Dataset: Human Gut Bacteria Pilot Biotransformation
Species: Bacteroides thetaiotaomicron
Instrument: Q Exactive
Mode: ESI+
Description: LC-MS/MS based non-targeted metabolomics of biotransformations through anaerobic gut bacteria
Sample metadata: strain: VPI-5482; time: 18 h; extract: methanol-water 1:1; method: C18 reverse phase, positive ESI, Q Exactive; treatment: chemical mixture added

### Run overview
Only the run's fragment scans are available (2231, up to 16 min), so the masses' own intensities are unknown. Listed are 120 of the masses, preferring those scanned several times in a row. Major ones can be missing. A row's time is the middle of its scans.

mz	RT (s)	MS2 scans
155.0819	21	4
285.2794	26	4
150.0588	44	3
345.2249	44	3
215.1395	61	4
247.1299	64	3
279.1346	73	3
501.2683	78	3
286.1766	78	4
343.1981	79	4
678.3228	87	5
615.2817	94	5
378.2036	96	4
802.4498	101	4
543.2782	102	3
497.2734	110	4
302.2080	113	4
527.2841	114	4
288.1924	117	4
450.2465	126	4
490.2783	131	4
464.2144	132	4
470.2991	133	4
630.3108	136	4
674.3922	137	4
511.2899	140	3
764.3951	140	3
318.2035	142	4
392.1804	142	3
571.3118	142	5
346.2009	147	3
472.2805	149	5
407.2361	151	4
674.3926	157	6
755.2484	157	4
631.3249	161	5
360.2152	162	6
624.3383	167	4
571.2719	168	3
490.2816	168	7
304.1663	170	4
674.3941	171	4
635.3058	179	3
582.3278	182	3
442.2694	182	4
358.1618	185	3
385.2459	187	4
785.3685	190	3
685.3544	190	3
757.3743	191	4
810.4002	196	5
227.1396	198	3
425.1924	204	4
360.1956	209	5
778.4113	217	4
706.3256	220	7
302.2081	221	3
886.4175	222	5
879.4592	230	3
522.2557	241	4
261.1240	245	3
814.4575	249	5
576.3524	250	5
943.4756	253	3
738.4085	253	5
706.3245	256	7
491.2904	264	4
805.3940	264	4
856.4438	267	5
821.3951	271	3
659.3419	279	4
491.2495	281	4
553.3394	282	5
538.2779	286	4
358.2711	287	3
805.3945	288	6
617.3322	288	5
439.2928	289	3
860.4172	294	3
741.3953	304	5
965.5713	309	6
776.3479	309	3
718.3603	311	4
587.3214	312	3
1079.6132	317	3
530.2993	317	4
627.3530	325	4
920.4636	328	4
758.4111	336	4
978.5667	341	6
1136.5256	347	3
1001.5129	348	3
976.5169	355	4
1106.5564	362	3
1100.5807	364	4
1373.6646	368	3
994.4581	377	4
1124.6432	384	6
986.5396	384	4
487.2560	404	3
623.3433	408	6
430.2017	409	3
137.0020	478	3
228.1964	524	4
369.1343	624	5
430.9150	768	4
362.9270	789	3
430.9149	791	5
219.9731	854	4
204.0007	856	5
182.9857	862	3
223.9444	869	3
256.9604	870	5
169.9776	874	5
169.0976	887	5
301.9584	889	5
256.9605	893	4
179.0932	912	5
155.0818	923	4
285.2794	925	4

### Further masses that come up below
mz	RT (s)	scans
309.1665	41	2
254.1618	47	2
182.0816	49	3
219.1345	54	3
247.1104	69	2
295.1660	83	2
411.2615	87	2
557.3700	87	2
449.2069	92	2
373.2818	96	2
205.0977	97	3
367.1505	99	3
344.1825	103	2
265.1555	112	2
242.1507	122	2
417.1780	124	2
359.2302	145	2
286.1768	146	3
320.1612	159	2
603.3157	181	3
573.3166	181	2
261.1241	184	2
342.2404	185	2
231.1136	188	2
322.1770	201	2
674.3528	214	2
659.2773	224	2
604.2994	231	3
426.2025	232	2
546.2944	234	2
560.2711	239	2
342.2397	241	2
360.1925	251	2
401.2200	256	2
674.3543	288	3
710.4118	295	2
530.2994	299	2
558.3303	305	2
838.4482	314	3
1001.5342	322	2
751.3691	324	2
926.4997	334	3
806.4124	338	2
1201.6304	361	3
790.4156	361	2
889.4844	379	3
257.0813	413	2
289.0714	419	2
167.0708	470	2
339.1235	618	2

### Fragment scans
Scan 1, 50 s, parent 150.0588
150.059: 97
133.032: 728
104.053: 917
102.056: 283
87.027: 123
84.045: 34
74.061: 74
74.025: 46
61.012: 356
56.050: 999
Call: Neutral losses: H3N (ammonia) to 133.032, CH2O2 (formic acid (or H2O + CO)) to 104.053. Methionine, C5H11NO2S, [M+H]+, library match (level 2). SMILES S(C)CCC(N)C(=O)O. Belongs to Organic acids and derivatives / Carboxylic acids and derivatives.

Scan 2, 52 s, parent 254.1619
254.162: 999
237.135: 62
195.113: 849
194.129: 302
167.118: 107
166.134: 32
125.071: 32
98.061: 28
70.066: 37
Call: Assigned product ions: 237.135 C11H17N4O2+, 195.113 C10H15N2O2+, 194.129 C10H16N3O+, 167.118 C9H15N2O+, 70.066 C4H8N+. Tentatively Verpacamide A, NC(N)=NCCCC1NC(=O)C2CCCN2C1=O or a related isomer (C11H19N5O2, [M+H]+). Class: Carboxylic acids and derivatives.

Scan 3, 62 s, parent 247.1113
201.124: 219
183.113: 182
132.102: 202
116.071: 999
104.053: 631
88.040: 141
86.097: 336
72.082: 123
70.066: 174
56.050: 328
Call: Assigned product ions: 116.071 C5H10NO2+, 104.053 C4H10NS+, 86.097 C5H12N+, 56.050 C3H6N+. Likely Methionylproline, CSCCC(N)C(=O)N1CCCC1C(=O)O or a close isomer (C10H18N2O3S, [M+H]+). Class: Carboxylic acids and derivatives.

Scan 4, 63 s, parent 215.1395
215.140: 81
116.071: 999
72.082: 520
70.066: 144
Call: Assigned ions: 116.071 C5H10NO2+, 72.082 C4H10N+, 70.066 C4H8N+. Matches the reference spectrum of Valylproline. Formula C10H18N2O3, ion [M+H]+, structure CC(C)C(N)C(=O)N1CCCC1C(=O)O. (Organic acids and derivatives > Carboxylic acids and derivatives)

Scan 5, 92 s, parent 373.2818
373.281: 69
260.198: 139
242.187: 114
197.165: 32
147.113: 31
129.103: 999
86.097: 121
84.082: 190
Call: Tentatively Lys-Ile-Leu, CCC(C)C(NC(=O)C(N)CCCCN)C(=O)NC(CC(C)C)C(=O)O or a related isomer (C18H36N4O4, [M+H]+). Class: Polypeptides.

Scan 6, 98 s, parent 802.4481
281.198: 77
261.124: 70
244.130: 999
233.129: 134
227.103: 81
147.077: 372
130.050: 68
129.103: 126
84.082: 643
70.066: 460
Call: Peaks explained: 244.130 C10H18N3O4+, 84.082 C5H10N+, 70.066 C4H8N+. Likely CC(NC(=O)C(N)CCCCN)C(=O)NC(C(=O)N1CCCC1C(=O)NC(Cc1ccc(O)cc1)C(=O)N1CCCC1C(=O)NC(CCC(N)=O)C(=O)O)C(C)C or a close isomer (C38H59N9O10, [M+H]+). Class: Carboxylic acids and derivatives.

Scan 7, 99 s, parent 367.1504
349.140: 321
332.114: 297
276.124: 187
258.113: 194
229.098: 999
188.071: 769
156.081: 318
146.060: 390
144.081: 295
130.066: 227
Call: Fragment formulas: 332.114 C17H18NO6+, 229.098 C13H13N2O2+, 188.071 C11H10NO2+, 156.081 C11H10N+, 146.060 C9H8NO+, 144.081 C10H10N+. C17H22N2O7, [M+H]+: 1-beta-D-Glucopyranosyl-L-tryptophan or an isomer (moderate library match). NC(Cc1cn(C2OC(CO)C(O)C(O)C2O)c2ccccc12)C(=O)O. Belongs to Nucleosides, nucleotides, and analogues > Nucleoside and nucleotide analogues.

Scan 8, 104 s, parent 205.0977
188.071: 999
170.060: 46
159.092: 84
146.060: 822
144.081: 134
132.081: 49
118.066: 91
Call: Neutral formula C11H12N2O2 ([M+H]+); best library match Tryptophan, SMILES NC(Cc1c[nH]c2ccccc12)C(=O)O. Could also be O=C(O)CNCc1c[nH]c2ccccc12. Class: Indoles and derivatives.

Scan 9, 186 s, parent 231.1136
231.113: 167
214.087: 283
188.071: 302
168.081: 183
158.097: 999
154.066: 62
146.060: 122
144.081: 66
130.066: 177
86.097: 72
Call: Putatively Tetrahydroharman-3-carboxylic acid (C13H14N2O2, [M+H]+): CC1NC(C(=O)O)Cc2c1[nH]c1ccccc21. (Harmala alkaloids)

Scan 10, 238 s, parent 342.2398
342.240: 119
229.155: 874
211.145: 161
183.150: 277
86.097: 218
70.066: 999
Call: [M+H]+ of diprotin A (C17H31N3O4); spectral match. CCC(C)C(N)C(=O)N1CCCC1C(=O)NC(C(=O)O)C(C)CC A positional isomer or stereoisomer could give the same spectrum. Class: Organic acids and derivatives > Carboxylic acids and derivatives.

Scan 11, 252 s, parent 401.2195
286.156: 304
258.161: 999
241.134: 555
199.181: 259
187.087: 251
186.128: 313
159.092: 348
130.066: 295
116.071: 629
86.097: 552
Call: Assigned product ions: 258.161 C15H20N3O+, 241.134 C15H17N2O+, 116.071 C5H10NO2+, 86.097 C5H12N+. Likely CC(C)C(NC(=O)C(N)Cc1c[nH]c2ccccc12)C(=O)N1CCCC1C(=O)O or a close isomer (C21H28N4O4, [M+H]+). Class: Carboxylic acids and derivatives.

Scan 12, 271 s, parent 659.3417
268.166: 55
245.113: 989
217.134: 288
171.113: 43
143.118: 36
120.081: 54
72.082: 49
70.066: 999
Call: Likely CC(NC(=O)C(N)C(C)C)C(=O)N1CCCC1C(=O)NC(Cc1ccccc1)C(=O)N1CCCC1C(=O)NC(CCC(=O)O)C(=O)O or a close isomer (C32H46N6O9, [M+H]+). Class: Carboxylic acids and derivatives.

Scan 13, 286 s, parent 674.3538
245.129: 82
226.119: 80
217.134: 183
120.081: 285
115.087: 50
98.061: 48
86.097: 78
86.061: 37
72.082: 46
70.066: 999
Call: Assigned ions: 217.134 C13H17N2O+, 120.081 C8H10N+, 70.066 C4H8N+. Tentatively CC(C)C(NC(=O)C(CO)NC(=O)C(CCC(N)=O)NC(=O)C1CCCN1C(=O)C1CCCN1C(=O)C(N)Cc1ccccc1)C(=O)O or a related isomer (C32H47N7O9, [M+H]+). Class: Polypeptides.

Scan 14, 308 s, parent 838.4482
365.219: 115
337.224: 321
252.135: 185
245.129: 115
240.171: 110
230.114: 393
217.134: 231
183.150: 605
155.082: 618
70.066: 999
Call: Tentatively CCC(C)C(NC(=O)C1CCCN1C(=O)CNC(=O)C1CCCN1C(=O)C(Cc1ccccc1)NC(=O)C1CCCN1)C(=O)N1CCCC1C(=O)NC(CC(N)=O)C(=O)O or a related isomer (C41H59N9O10, [M+H]+). Class: Peptidomimetics.
Possible structures for C41H59N9O10 [M+H]+ (probability):
- CCC(C)C(NC(=O)C1CCCN1C(=O)CNC(=O)C1CCCN1C(=O)C(Cc1ccccc1)NC(=O)C1CCCN1)C(=O)N1CCCC1C(=O)NC(CC(N)=O)C(=O)O (42%)
- CC(C)CC(NC(=O)C1CCCN1C(=O)CNC(=O)C1CCCN1C(=O)C(Cc1ccccc1)NC(=O)C1CCCN1)C(=O)N1CCCC1C(=O)NC(CC(N)=O)C(=O)O (in silico) (3%)
- other (55%)

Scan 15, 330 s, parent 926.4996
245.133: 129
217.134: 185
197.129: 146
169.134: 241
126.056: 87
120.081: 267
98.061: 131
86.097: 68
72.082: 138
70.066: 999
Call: Tentatively CCC(C)C(NC(=O)C(Cc1ccccc1)NC(=O)C1CCCN1C(=O)C1CCCN1C(=O)C(N)C(C)C)C(=O)NC(CCC(N)=O)C(=O)N1CCCC1C(=O)NC(CCC(=O)O)C(=O)O or a related isomer (C45H67N9O12, [M+H]+).
Possible structures for C45H67N9O12 [M+H]+ (probability):
- CCC(C)C(NC(=O)C(Cc1ccccc1)NC(=O)C1CCCN1C(=O)C1CCCN1C(=O)C(N)C(C)C)C(=O)NC(CCC(N)=O)C(=O)N1CCCC1C(=O)NC(CCC(=O)O)C(=O)O (15%)
- CC(C)CC(NC(=O)C(Cc1ccccc1)NC(=O)C1CCCN1C(=O)C1CCCN1C(=O)C(N)C(C)C)C(=O)NC(CCC(N)=O)C(=O)N1CCCC1C(=O)NC(CCC(=O)O)C(=O)O (in silico) (4%)
- other (81%)

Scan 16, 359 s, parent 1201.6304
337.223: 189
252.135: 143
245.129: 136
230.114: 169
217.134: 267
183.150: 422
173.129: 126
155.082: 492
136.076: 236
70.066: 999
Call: Fragment formulas: 155.082 C7H11N2O2+, 70.066 C4H8N+. Tentatively CCC(C)C(NC(=O)C1CCCN1C(=O)CNC(=O)C1CCCN1C(=O)C(Cc1ccccc1)NC(=O)C1CCCN1C(=O)C(N)Cc1ccc(O)cc1)C(=O)N1CCCC1C(=O)NC(CC(N)=O)C(=O)NC(CO)C(=O)NC(CC(C)C)C(=O)O or a related isomer (C59H84N12O15, [M+H]+).

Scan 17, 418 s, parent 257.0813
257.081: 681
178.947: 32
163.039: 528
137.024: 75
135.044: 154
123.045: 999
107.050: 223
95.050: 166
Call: Putatively Dihydrodaidzein (C15H12O4, [M+H]+): O=C1c2ccc(O)cc2OCC1c1ccc(O)cc1. Belongs to Phenylpropanoids and polyketides / Isoflavonoids.

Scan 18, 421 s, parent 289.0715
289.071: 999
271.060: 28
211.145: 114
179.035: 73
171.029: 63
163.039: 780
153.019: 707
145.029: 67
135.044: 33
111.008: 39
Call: Peaks explained: 179.035 C9H7O4+, 163.039 C9H7O3+, 153.019 C7H5O4+. [M+H]+ of Eriodictyol (C15H12O6); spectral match. O=C1CC(c2ccc(O)c(O)c2)Oc2cc(O)cc(O)c21 Alternative with the same formula: O=C1c2cc(O)cc(O)c2OCC1c1ccc(O)c(O)c1. Belongs to Flavonoids.

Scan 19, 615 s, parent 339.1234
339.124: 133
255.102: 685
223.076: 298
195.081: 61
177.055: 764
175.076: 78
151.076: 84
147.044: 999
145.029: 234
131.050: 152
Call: Marker ions: 177.055 feruloyl acylium, 147.044 coumaroyl acylium. C20H18O5, seen as [M+H]+. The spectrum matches Demethoxycurcumin, COc1cc(C=CC(=O)CC(=O)C=Cc2ccc(O)cc2)ccc1O (MSI level 2). Belongs to Phenylpropanoids and polyketides / Diarylheptanoids.

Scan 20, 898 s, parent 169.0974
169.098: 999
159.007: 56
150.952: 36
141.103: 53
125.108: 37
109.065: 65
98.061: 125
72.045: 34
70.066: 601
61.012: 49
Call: Tentatively Cyclo(-Ala-Pro), CC1N=C(O)C2CCCN2C1=O or a related isomer (C8H12N2O2, [M+H]+). Class: Carboxylic acids and derivatives.
Possible structures for C8H12N2O2 [M+H]+ (probability):
- Cyclo(-Ala-Pro), CC1N=C(O)C2CCCN2C1=O (41%)
- other (59%)

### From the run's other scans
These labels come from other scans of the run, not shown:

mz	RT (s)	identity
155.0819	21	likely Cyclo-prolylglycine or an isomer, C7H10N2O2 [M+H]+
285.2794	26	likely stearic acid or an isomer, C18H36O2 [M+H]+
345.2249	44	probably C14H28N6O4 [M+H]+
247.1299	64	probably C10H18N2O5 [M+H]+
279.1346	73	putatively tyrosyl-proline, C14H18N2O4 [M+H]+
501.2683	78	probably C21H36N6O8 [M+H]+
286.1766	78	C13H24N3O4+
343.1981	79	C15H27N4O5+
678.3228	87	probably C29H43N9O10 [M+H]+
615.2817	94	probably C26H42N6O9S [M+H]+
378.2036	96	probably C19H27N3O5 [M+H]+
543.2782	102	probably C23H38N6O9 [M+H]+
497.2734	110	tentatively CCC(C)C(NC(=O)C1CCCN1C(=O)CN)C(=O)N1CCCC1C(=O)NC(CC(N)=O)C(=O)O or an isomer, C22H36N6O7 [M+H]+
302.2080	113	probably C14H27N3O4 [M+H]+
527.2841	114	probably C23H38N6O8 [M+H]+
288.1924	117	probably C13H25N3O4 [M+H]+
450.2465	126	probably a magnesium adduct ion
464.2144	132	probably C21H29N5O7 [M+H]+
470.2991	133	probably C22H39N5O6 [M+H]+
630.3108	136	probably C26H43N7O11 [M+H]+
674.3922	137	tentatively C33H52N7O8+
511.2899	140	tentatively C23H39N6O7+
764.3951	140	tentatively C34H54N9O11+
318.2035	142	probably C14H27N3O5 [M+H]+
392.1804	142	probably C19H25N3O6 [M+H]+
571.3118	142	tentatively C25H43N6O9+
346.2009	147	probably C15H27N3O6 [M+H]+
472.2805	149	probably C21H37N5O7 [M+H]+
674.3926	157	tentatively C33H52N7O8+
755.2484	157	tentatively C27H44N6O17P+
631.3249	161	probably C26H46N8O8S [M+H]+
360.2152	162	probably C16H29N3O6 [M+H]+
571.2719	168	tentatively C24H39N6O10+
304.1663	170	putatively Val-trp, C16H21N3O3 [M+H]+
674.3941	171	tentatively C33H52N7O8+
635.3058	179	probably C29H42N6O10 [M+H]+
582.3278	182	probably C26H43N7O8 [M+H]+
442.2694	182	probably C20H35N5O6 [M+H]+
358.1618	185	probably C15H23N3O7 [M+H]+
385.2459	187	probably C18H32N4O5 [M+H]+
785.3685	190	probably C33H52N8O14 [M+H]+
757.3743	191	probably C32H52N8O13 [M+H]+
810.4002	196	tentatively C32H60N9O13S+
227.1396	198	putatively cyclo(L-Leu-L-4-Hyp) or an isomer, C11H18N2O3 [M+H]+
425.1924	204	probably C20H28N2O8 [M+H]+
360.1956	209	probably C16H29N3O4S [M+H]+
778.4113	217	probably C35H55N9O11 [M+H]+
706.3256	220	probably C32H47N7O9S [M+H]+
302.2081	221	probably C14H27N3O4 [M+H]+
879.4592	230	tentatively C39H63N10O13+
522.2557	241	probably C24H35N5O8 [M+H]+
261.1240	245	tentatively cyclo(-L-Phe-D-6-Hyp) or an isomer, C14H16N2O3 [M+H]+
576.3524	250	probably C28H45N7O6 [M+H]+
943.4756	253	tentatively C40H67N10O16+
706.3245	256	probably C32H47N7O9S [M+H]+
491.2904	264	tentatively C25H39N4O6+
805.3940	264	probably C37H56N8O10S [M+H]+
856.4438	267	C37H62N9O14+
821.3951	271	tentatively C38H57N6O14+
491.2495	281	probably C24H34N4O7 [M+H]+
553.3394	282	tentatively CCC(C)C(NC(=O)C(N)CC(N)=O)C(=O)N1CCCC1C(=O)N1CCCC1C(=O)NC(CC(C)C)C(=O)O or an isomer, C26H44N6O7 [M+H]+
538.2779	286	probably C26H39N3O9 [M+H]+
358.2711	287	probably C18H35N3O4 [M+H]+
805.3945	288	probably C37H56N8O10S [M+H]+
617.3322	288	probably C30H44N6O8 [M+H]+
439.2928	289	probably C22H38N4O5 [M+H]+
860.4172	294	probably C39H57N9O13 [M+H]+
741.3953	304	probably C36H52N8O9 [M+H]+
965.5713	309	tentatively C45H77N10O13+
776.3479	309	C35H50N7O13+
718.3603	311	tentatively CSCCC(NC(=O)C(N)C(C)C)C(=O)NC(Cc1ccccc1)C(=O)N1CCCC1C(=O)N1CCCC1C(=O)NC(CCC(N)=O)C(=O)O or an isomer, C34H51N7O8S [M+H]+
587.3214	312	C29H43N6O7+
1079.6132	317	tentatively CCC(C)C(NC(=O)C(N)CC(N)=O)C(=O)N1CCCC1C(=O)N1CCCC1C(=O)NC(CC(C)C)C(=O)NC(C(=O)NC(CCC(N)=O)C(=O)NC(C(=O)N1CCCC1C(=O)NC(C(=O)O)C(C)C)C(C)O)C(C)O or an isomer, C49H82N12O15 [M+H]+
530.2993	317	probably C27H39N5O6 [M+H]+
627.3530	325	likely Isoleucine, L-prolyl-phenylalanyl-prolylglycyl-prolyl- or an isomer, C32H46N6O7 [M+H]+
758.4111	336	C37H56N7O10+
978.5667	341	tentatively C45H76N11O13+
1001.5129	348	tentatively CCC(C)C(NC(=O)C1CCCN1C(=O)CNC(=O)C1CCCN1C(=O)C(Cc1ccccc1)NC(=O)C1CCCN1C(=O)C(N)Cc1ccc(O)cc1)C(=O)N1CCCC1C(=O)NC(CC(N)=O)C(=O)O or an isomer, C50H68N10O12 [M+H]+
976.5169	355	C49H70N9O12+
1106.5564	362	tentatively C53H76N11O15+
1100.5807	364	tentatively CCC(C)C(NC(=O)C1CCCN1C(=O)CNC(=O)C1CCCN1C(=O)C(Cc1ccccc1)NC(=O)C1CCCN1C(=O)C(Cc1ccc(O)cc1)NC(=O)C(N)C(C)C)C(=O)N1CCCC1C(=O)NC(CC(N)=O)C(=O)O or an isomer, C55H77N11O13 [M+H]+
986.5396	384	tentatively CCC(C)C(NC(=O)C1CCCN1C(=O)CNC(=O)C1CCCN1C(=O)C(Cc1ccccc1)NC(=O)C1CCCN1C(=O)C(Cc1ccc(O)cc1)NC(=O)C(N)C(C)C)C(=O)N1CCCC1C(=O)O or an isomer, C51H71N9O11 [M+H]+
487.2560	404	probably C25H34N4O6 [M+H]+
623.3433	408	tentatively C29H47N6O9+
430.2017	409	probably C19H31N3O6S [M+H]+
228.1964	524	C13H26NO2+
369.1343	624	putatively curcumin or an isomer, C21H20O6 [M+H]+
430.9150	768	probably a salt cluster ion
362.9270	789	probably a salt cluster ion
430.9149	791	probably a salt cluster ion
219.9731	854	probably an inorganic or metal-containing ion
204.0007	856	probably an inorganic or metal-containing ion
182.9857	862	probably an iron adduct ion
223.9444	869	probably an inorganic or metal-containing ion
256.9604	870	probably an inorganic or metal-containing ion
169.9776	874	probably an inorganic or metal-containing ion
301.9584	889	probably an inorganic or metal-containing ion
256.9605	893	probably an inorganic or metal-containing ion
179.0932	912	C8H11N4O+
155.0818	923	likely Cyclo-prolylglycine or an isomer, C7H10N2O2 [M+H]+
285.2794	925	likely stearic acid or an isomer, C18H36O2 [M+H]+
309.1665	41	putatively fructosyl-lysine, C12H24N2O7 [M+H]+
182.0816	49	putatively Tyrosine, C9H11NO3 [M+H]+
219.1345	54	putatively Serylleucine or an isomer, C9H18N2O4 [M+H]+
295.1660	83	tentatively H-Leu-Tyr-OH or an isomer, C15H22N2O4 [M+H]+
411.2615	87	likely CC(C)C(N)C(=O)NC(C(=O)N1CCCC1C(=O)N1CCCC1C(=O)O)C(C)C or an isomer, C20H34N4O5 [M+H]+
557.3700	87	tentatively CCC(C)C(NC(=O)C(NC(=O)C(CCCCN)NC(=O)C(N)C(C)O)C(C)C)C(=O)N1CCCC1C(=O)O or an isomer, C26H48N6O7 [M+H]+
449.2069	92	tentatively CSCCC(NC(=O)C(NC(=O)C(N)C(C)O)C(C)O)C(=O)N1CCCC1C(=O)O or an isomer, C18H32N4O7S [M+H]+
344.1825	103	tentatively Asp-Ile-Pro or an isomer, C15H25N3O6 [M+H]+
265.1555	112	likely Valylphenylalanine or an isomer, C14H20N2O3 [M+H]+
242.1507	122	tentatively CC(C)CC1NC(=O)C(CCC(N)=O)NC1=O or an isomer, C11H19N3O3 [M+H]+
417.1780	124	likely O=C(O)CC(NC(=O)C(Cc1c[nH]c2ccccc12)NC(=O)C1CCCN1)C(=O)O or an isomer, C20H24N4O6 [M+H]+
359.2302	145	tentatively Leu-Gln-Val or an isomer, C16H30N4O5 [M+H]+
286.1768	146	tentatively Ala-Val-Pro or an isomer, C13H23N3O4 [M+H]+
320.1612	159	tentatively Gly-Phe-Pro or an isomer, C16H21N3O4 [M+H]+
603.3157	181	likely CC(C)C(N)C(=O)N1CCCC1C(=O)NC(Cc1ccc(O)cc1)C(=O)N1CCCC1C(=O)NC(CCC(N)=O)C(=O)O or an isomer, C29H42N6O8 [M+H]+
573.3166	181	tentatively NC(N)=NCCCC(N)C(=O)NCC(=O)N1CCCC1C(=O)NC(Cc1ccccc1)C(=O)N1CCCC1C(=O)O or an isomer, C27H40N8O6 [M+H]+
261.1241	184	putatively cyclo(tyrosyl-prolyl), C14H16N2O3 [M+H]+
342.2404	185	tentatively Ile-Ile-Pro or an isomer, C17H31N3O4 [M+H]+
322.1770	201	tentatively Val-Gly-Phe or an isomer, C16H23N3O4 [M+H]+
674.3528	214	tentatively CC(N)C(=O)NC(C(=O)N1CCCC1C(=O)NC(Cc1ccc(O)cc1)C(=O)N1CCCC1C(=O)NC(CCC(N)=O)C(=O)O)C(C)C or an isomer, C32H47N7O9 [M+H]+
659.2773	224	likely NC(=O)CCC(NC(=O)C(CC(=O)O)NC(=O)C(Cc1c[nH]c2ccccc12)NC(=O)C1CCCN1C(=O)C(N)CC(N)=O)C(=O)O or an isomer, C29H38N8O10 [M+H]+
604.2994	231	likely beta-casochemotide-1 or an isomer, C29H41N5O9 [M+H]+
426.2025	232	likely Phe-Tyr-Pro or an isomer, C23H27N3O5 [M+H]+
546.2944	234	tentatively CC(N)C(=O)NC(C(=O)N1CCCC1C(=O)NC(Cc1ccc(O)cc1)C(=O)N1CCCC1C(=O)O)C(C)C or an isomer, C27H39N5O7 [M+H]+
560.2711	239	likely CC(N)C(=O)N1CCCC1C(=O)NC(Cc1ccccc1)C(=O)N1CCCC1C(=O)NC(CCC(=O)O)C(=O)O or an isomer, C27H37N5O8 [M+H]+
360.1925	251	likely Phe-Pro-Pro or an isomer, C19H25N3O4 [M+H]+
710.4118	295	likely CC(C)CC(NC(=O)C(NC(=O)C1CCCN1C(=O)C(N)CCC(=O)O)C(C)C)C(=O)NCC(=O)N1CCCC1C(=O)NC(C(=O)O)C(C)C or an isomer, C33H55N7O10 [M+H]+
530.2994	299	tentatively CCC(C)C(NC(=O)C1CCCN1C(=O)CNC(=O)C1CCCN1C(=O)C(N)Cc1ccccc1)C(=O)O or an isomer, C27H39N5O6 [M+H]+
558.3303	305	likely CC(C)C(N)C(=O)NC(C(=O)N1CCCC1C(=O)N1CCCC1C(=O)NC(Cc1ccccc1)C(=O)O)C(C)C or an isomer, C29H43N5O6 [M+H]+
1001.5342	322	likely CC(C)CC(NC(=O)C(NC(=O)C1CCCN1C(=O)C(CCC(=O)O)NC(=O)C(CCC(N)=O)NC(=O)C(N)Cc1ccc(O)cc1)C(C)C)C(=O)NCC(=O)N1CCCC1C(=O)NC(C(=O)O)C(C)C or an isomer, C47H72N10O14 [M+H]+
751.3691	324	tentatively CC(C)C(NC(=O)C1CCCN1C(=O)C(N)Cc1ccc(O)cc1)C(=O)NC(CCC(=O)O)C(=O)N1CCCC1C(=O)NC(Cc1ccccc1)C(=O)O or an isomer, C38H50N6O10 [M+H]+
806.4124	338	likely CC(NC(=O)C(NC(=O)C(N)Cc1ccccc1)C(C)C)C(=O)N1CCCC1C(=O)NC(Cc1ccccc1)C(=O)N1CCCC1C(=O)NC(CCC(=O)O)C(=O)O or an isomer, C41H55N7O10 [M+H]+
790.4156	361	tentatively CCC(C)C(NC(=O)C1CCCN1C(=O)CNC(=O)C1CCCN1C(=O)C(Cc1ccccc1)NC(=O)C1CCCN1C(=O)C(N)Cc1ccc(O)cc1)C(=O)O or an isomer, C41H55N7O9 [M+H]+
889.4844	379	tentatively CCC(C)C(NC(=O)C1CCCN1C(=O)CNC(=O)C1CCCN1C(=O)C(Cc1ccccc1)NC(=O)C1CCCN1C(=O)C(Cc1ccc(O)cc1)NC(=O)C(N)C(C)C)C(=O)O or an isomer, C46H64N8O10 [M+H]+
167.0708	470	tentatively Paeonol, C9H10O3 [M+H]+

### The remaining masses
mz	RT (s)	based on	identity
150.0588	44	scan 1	putatively Methionine, C5H11NO2S [M+H]+
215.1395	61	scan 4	putatively Valylproline, C10H18N2O3 [M+H]+
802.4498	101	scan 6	likely CC(NC(=O)C(N)CCCCN)C(=O)NC(C(=O)N1CCCC1C(=O)NC(Cc1ccc(O)cc1)C(=O)N1CCCC1C(=O)NC(CCC(N)=O)C(=O)O)C(C)C or an isomer, C38H59N9O10 [M+H]+
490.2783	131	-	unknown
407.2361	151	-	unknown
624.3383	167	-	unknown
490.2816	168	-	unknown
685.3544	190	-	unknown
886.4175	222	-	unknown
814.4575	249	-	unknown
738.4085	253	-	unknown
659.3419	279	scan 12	likely CC(NC(=O)C(N)C(C)C)C(=O)N1CCCC1C(=O)NC(Cc1ccccc1)C(=O)N1CCCC1C(=O)NC(CCC(=O)O)C(=O)O or an isomer, C32H46N6O9 [M+H]+
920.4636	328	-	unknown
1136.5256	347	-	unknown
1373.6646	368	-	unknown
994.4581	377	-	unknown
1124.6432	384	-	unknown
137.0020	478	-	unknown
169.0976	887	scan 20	tentatively Cyclo(-Ala-Pro) or an isomer, C8H12N2O2 [M+H]+
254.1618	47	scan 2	tentatively Verpacamide A or an isomer, C11H19N5O2 [M+H]+
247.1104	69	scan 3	likely Methionylproline or an isomer, C10H18N2O3S [M+H]+
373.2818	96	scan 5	tentatively Lys-Ile-Leu or an isomer, C18H36N4O4 [M+H]+
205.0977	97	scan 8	putatively Tryptophan or an isomer, C11H12N2O2 [M+H]+
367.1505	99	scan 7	tentatively 1-beta-D-Glucopyranosyl-L-tryptophan or an isomer, C17H22N2O7 [M+H]+
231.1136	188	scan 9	putatively Tetrahydroharman-3-carboxylic acid, C13H14N2O2 [M+H]+
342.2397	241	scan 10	putatively diprotin A or an isomer, C17H31N3O4 [M+H]+
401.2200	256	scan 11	likely CC(C)C(NC(=O)C(N)Cc1c[nH]c2ccccc12)C(=O)N1CCCC1C(=O)O or an isomer, C21H28N4O4 [M+H]+
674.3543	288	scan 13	tentatively CC(C)C(NC(=O)C(CO)NC(=O)C(CCC(N)=O)NC(=O)C1CCCN1C(=O)C1CCCN1C(=O)C(N)Cc1ccccc1)C(=O)O or an isomer, C32H47N7O9 [M+H]+
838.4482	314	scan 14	tentatively CCC(C)C(NC(=O)C1CCCN1C(=O)CNC(=O)C1CCCN1C(=O)C(Cc1ccccc1)NC(=O)C1CCCN1)C(=O)N1CCCC1C(=O)NC(CC(N)=O)C(=O)O or an isomer, C41H59N9O10 [M+H]+
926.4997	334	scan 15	tentatively CCC(C)C(NC(=O)C(Cc1ccccc1)NC(=O)C1CCCN1C(=O)C1CCCN1C(=O)C(N)C(C)C)C(=O)NC(CCC(N)=O)C(=O)N1CCCC1C(=O)NC(CCC(=O)O)C(=O)O or an isomer, C45H67N9O12 [M+H]+
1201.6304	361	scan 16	tentatively CCC(C)C(NC(=O)C1CCCN1C(=O)CNC(=O)C1CCCN1C(=O)C(Cc1ccccc1)NC(=O)C1CCCN1C(=O)C(N)Cc1ccc(O)cc1)C(=O)N1CCCC1C(=O)NC(CC(N)=O)C(=O)NC(CO)C(=O)NC(CC(C)C)C(=O)O or an isomer, C59H84N12O15 [M+H]+
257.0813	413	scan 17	putatively Dihydrodaidzein, C15H12O4 [M+H]+
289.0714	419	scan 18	putatively Eriodictyol or an isomer, C15H12O6 [M+H]+
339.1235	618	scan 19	putatively Demethoxycurcumin, C20H18O5 [M+H]+

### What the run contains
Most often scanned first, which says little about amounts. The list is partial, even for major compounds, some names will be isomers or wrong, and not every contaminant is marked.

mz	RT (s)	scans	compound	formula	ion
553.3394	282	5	tentatively CCC(C)C(NC(=O)C(N)CC(N)=O)C(=O)N1CCCC1C(=O)N1CCCC1C(=O)NC(CC(C)C)C(=O)O or an isomer	C26H44N6O7	[M+H]+
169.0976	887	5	tentatively Cyclo(-Ala-Pro) or an isomer	C8H12N2O2	[M+H]+
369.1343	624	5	putatively curcumin or an isomer	C21H20O6	[M+H]+
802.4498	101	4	likely CC(NC(=O)C(N)CCCCN)C(=O)NC(C(=O)N1CCCC1C(=O)NC(Cc1ccc(O)cc1)C(=O)N1CCCC1C(=O)NC(CCC(N)=O)C(=O)O)C(C)C or an isomer	C38H59N9O10	[M+H]+
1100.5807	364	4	tentatively CCC(C)C(NC(=O)C1CCCN1C(=O)CNC(=O)C1CCCN1C(=O)C(Cc1ccccc1)NC(=O)C1CCCN1C(=O)C(Cc1ccc(O)cc1)NC(=O)C(N)C(C)C)C(=O)N1CCCC1C(=O)NC(CC(N)=O)C(=O)O or an isomer	C55H77N11O13	[M+H]+
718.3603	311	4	tentatively CSCCC(NC(=O)C(N)C(C)C)C(=O)NC(Cc1ccccc1)C(=O)N1CCCC1C(=O)N1CCCC1C(=O)NC(CCC(N)=O)C(=O)O or an isomer	C34H51N7O8S	[M+H]+
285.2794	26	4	likely stearic acid or an isomer	C18H36O2	[M+H]+
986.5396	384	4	tentatively CCC(C)C(NC(=O)C1CCCN1C(=O)CNC(=O)C1CCCN1C(=O)C(Cc1ccccc1)NC(=O)C1CCCN1C(=O)C(Cc1ccc(O)cc1)NC(=O)C(N)C(C)C)C(=O)N1CCCC1C(=O)O or an isomer	C51H71N9O11	[M+H]+
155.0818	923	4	likely Cyclo-prolylglycine or an isomer	C7H10N2O2	[M+H]+
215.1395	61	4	putatively Valylproline	C10H18N2O3	[M+H]+
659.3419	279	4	likely CC(NC(=O)C(N)C(C)C)C(=O)N1CCCC1C(=O)NC(Cc1ccccc1)C(=O)N1CCCC1C(=O)NC(CCC(=O)O)C(=O)O or an isomer	C32H46N6O9	[M+H]+
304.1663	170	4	putatively Val-trp	C16H21N3O3	[M+H]+
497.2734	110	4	tentatively CCC(C)C(NC(=O)C1CCCN1C(=O)CN)C(=O)N1CCCC1C(=O)NC(CC(N)=O)C(=O)O or an isomer	C22H36N6O7	[M+H]+
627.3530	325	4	likely Isoleucine, L-prolyl-phenylalanyl-prolylglycyl-prolyl- or an isomer	C32H46N6O7	[M+H]+
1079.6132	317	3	tentatively CCC(C)C(NC(=O)C(N)CC(N)=O)C(=O)N1CCCC1C(=O)N1CCCC1C(=O)NC(CC(C)C)C(=O)NC(C(=O)NC(CCC(N)=O)C(=O)NC(C(=O)N1CCCC1C(=O)NC(C(=O)O)C(C)C)C(C)O)C(C)O or an isomer	C49H82N12O15	[M+H]+
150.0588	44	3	putatively Methionine	C5H11NO2S	[M+H]+
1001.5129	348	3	tentatively CCC(C)C(NC(=O)C1CCCN1C(=O)CNC(=O)C1CCCN1C(=O)C(Cc1ccccc1)NC(=O)C1CCCN1C(=O)C(N)Cc1ccc(O)cc1)C(=O)N1CCCC1C(=O)NC(CC(N)=O)C(=O)O or an isomer	C50H68N10O12	[M+H]+
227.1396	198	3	putatively cyclo(L-Leu-L-4-Hyp) or an isomer	C11H18N2O3	[M+H]+
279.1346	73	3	putatively tyrosyl-proline	C14H18N2O4	[M+H]+
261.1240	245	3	tentatively cyclo(-L-Phe-D-6-Hyp) or an isomer	C14H16N2O3	[M+H]+
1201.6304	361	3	tentatively CCC(C)C(NC(=O)C1CCCN1C(=O)CNC(=O)C1CCCN1C(=O)C(Cc1ccccc1)NC(=O)C1CCCN1C(=O)C(N)Cc1ccc(O)cc1)C(=O)N1CCCC1C(=O)NC(CC(N)=O)C(=O)NC(CO)C(=O)NC(CC(C)C)C(=O)O or an isomer	C59H84N12O15	[M+H]+
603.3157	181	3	likely CC(C)C(N)C(=O)N1CCCC1C(=O)NC(Cc1ccc(O)cc1)C(=O)N1CCCC1C(=O)NC(CCC(N)=O)C(=O)O or an isomer	C29H42N6O8	[M+H]+
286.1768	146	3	tentatively Ala-Val-Pro or an isomer	C13H23N3O4	[M+H]+
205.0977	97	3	putatively Tryptophan or an isomer	C11H12N2O2	[M+H]+
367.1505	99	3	tentatively 1-beta-D-Glucopyranosyl-L-tryptophan or an isomer	C17H22N2O7	[M+H]+
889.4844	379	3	tentatively CCC(C)C(NC(=O)C1CCCN1C(=O)CNC(=O)C1CCCN1C(=O)C(Cc1ccccc1)NC(=O)C1CCCN1C(=O)C(Cc1ccc(O)cc1)NC(=O)C(N)C(C)C)C(=O)O or an isomer	C46H64N8O10	[M+H]+
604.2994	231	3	likely beta-casochemotide-1 or an isomer	C29H41N5O9	[M+H]+
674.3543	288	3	tentatively CC(C)C(NC(=O)C(CO)NC(=O)C(CCC(N)=O)NC(=O)C1CCCN1C(=O)C1CCCN1C(=O)C(N)Cc1ccccc1)C(=O)O or an isomer	C32H47N7O9	[M+H]+
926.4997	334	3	tentatively CCC(C)C(NC(=O)C(Cc1ccccc1)NC(=O)C1CCCN1C(=O)C1CCCN1C(=O)C(N)C(C)C)C(=O)NC(CCC(N)=O)C(=O)N1CCCC1C(=O)NC(CCC(=O)O)C(=O)O or an isomer	C45H67N9O12	[M+H]+
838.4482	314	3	tentatively CCC(C)C(NC(=O)C1CCCN1C(=O)CNC(=O)C1CCCN1C(=O)C(Cc1ccccc1)NC(=O)C1CCCN1)C(=O)N1CCCC1C(=O)NC(CC(N)=O)C(=O)O or an isomer	C41H59N9O10	[M+H]+
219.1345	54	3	putatively Serylleucine or an isomer	C9H18N2O4	[M+H]+
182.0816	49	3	putatively Tyrosine	C9H11NO3	[M+H]+
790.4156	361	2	tentatively CCC(C)C(NC(=O)C1CCCN1C(=O)CNC(=O)C1CCCN1C(=O)C(Cc1ccccc1)NC(=O)C1CCCN1C(=O)C(N)Cc1ccc(O)cc1)C(=O)O or an isomer	C41H55N7O9	[M+H]+
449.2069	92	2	tentatively CSCCC(NC(=O)C(NC(=O)C(N)C(C)O)C(C)O)C(=O)N1CCCC1C(=O)O or an isomer	C18H32N4O7S	[M+H]+
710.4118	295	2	likely CC(C)CC(NC(=O)C(NC(=O)C1CCCN1C(=O)C(N)CCC(=O)O)C(C)C)C(=O)NCC(=O)N1CCCC1C(=O)NC(C(=O)O)C(C)C or an isomer	C33H55N7O10	[M+H]+
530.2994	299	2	tentatively CCC(C)C(NC(=O)C1CCCN1C(=O)CNC(=O)C1CCCN1C(=O)C(N)Cc1ccccc1)C(=O)O or an isomer	C27H39N5O6	[M+H]+
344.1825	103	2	tentatively Asp-Ile-Pro or an isomer	C15H25N3O6	[M+H]+
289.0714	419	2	putatively Eriodictyol or an isomer	C15H12O6	[M+H]+
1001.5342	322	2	likely CC(C)CC(NC(=O)C(NC(=O)C1CCCN1C(=O)C(CCC(=O)O)NC(=O)C(CCC(N)=O)NC(=O)C(N)Cc1ccc(O)cc1)C(C)C)C(=O)NCC(=O)N1CCCC1C(=O)NC(C(=O)O)C(C)C or an isomer	C47H72N10O14	[M+H]+
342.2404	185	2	tentatively Ile-Ile-Pro or an isomer	C17H31N3O4	[M+H]+
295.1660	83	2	tentatively H-Leu-Tyr-OH or an isomer	C15H22N2O4	[M+H]+
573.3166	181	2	tentatively NC(N)=NCCCC(N)C(=O)NCC(=O)N1CCCC1C(=O)NC(Cc1ccccc1)C(=O)N1CCCC1C(=O)O or an isomer	C27H40N8O6	[M+H]+
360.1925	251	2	likely Phe-Pro-Pro or an isomer	C19H25N3O4	[M+H]+
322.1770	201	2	tentatively Val-Gly-Phe or an isomer	C16H23N3O4	[M+H]+
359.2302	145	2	tentatively Leu-Gln-Val or an isomer	C16H30N4O5	[M+H]+
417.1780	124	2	likely O=C(O)CC(NC(=O)C(Cc1c[nH]c2ccccc12)NC(=O)C1CCCN1)C(=O)O or an isomer	C20H24N4O6	[M+H]+
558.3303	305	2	likely CC(C)C(N)C(=O)NC(C(=O)N1CCCC1C(=O)N1CCCC1C(=O)NC(Cc1ccccc1)C(=O)O)C(C)C or an isomer	C29H43N5O6	[M+H]+
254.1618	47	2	tentatively Verpacamide A or an isomer	C11H19N5O2	[M+H]+
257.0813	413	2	putatively Dihydrodaidzein	C15H12O4	[M+H]+
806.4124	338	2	likely CC(NC(=O)C(NC(=O)C(N)Cc1ccccc1)C(C)C)C(=O)N1CCCC1C(=O)NC(Cc1ccccc1)C(=O)N1CCCC1C(=O)NC(CCC(=O)O)C(=O)O or an isomer	C41H55N7O10	[M+H]+
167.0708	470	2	tentatively Paeonol	C9H10O3	[M+H]+
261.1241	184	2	putatively cyclo(tyrosyl-prolyl)	C14H16N2O3	[M+H]+
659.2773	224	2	likely NC(=O)CCC(NC(=O)C(CC(=O)O)NC(=O)C(Cc1c[nH]c2ccccc12)NC(=O)C1CCCN1C(=O)C(N)CC(N)=O)C(=O)O or an isomer	C29H38N8O10	[M+H]+
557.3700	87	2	tentatively CCC(C)C(NC(=O)C(NC(=O)C(CCCCN)NC(=O)C(N)C(C)O)C(C)C)C(=O)N1CCCC1C(=O)O or an isomer	C26H48N6O7	[M+H]+
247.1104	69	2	likely Methionylproline or an isomer	C10H18N2O3S	[M+H]+
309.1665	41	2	putatively fructosyl-lysine	C12H24N2O7	[M+H]+
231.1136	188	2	putatively Tetrahydroharman-3-carboxylic acid	C13H14N2O2	[M+H]+
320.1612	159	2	tentatively Gly-Phe-Pro or an isomer	C16H21N3O4	[M+H]+
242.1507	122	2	tentatively CC(C)CC1NC(=O)C(CCC(N)=O)NC1=O or an isomer	C11H19N3O3	[M+H]+
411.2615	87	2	likely CC(C)C(N)C(=O)NC(C(=O)N1CCCC1C(=O)N1CCCC1C(=O)O)C(C)C or an isomer	C20H34N4O5	[M+H]+
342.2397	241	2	putatively diprotin A or an isomer	C17H31N3O4	[M+H]+
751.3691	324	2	tentatively CC(C)C(NC(=O)C1CCCN1C(=O)C(N)Cc1ccc(O)cc1)C(=O)NC(CCC(=O)O)C(=O)N1CCCC1C(=O)NC(Cc1ccccc1)C(=O)O or an isomer	C38H50N6O10	[M+H]+
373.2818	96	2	tentatively Lys-Ile-Leu or an isomer	C18H36N4O4	[M+H]+
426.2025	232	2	likely Phe-Tyr-Pro or an isomer	C23H27N3O5	[M+H]+
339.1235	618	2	putatively Demethoxycurcumin	C20H18O5	[M+H]+
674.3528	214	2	tentatively CC(N)C(=O)NC(C(=O)N1CCCC1C(=O)NC(Cc1ccc(O)cc1)C(=O)N1CCCC1C(=O)NC(CCC(N)=O)C(=O)O)C(C)C or an isomer	C32H47N7O9	[M+H]+
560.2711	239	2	likely CC(N)C(=O)N1CCCC1C(=O)NC(Cc1ccccc1)C(=O)N1CCCC1C(=O)NC(CCC(=O)O)C(=O)O or an isomer	C27H37N5O8	[M+H]+
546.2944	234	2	tentatively CC(N)C(=O)NC(C(=O)N1CCCC1C(=O)NC(Cc1ccc(O)cc1)C(=O)N1CCCC1C(=O)O)C(C)C or an isomer	C27H39N5O7	[M+H]+
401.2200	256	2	likely CC(C)C(NC(=O)C(N)Cc1c[nH]c2ccccc12)C(=O)N1CCCC1C(=O)O or an isomer	C21H28N4O4	[M+H]+
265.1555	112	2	likely Valylphenylalanine or an isomer	C14H20N2O3	[M+H]+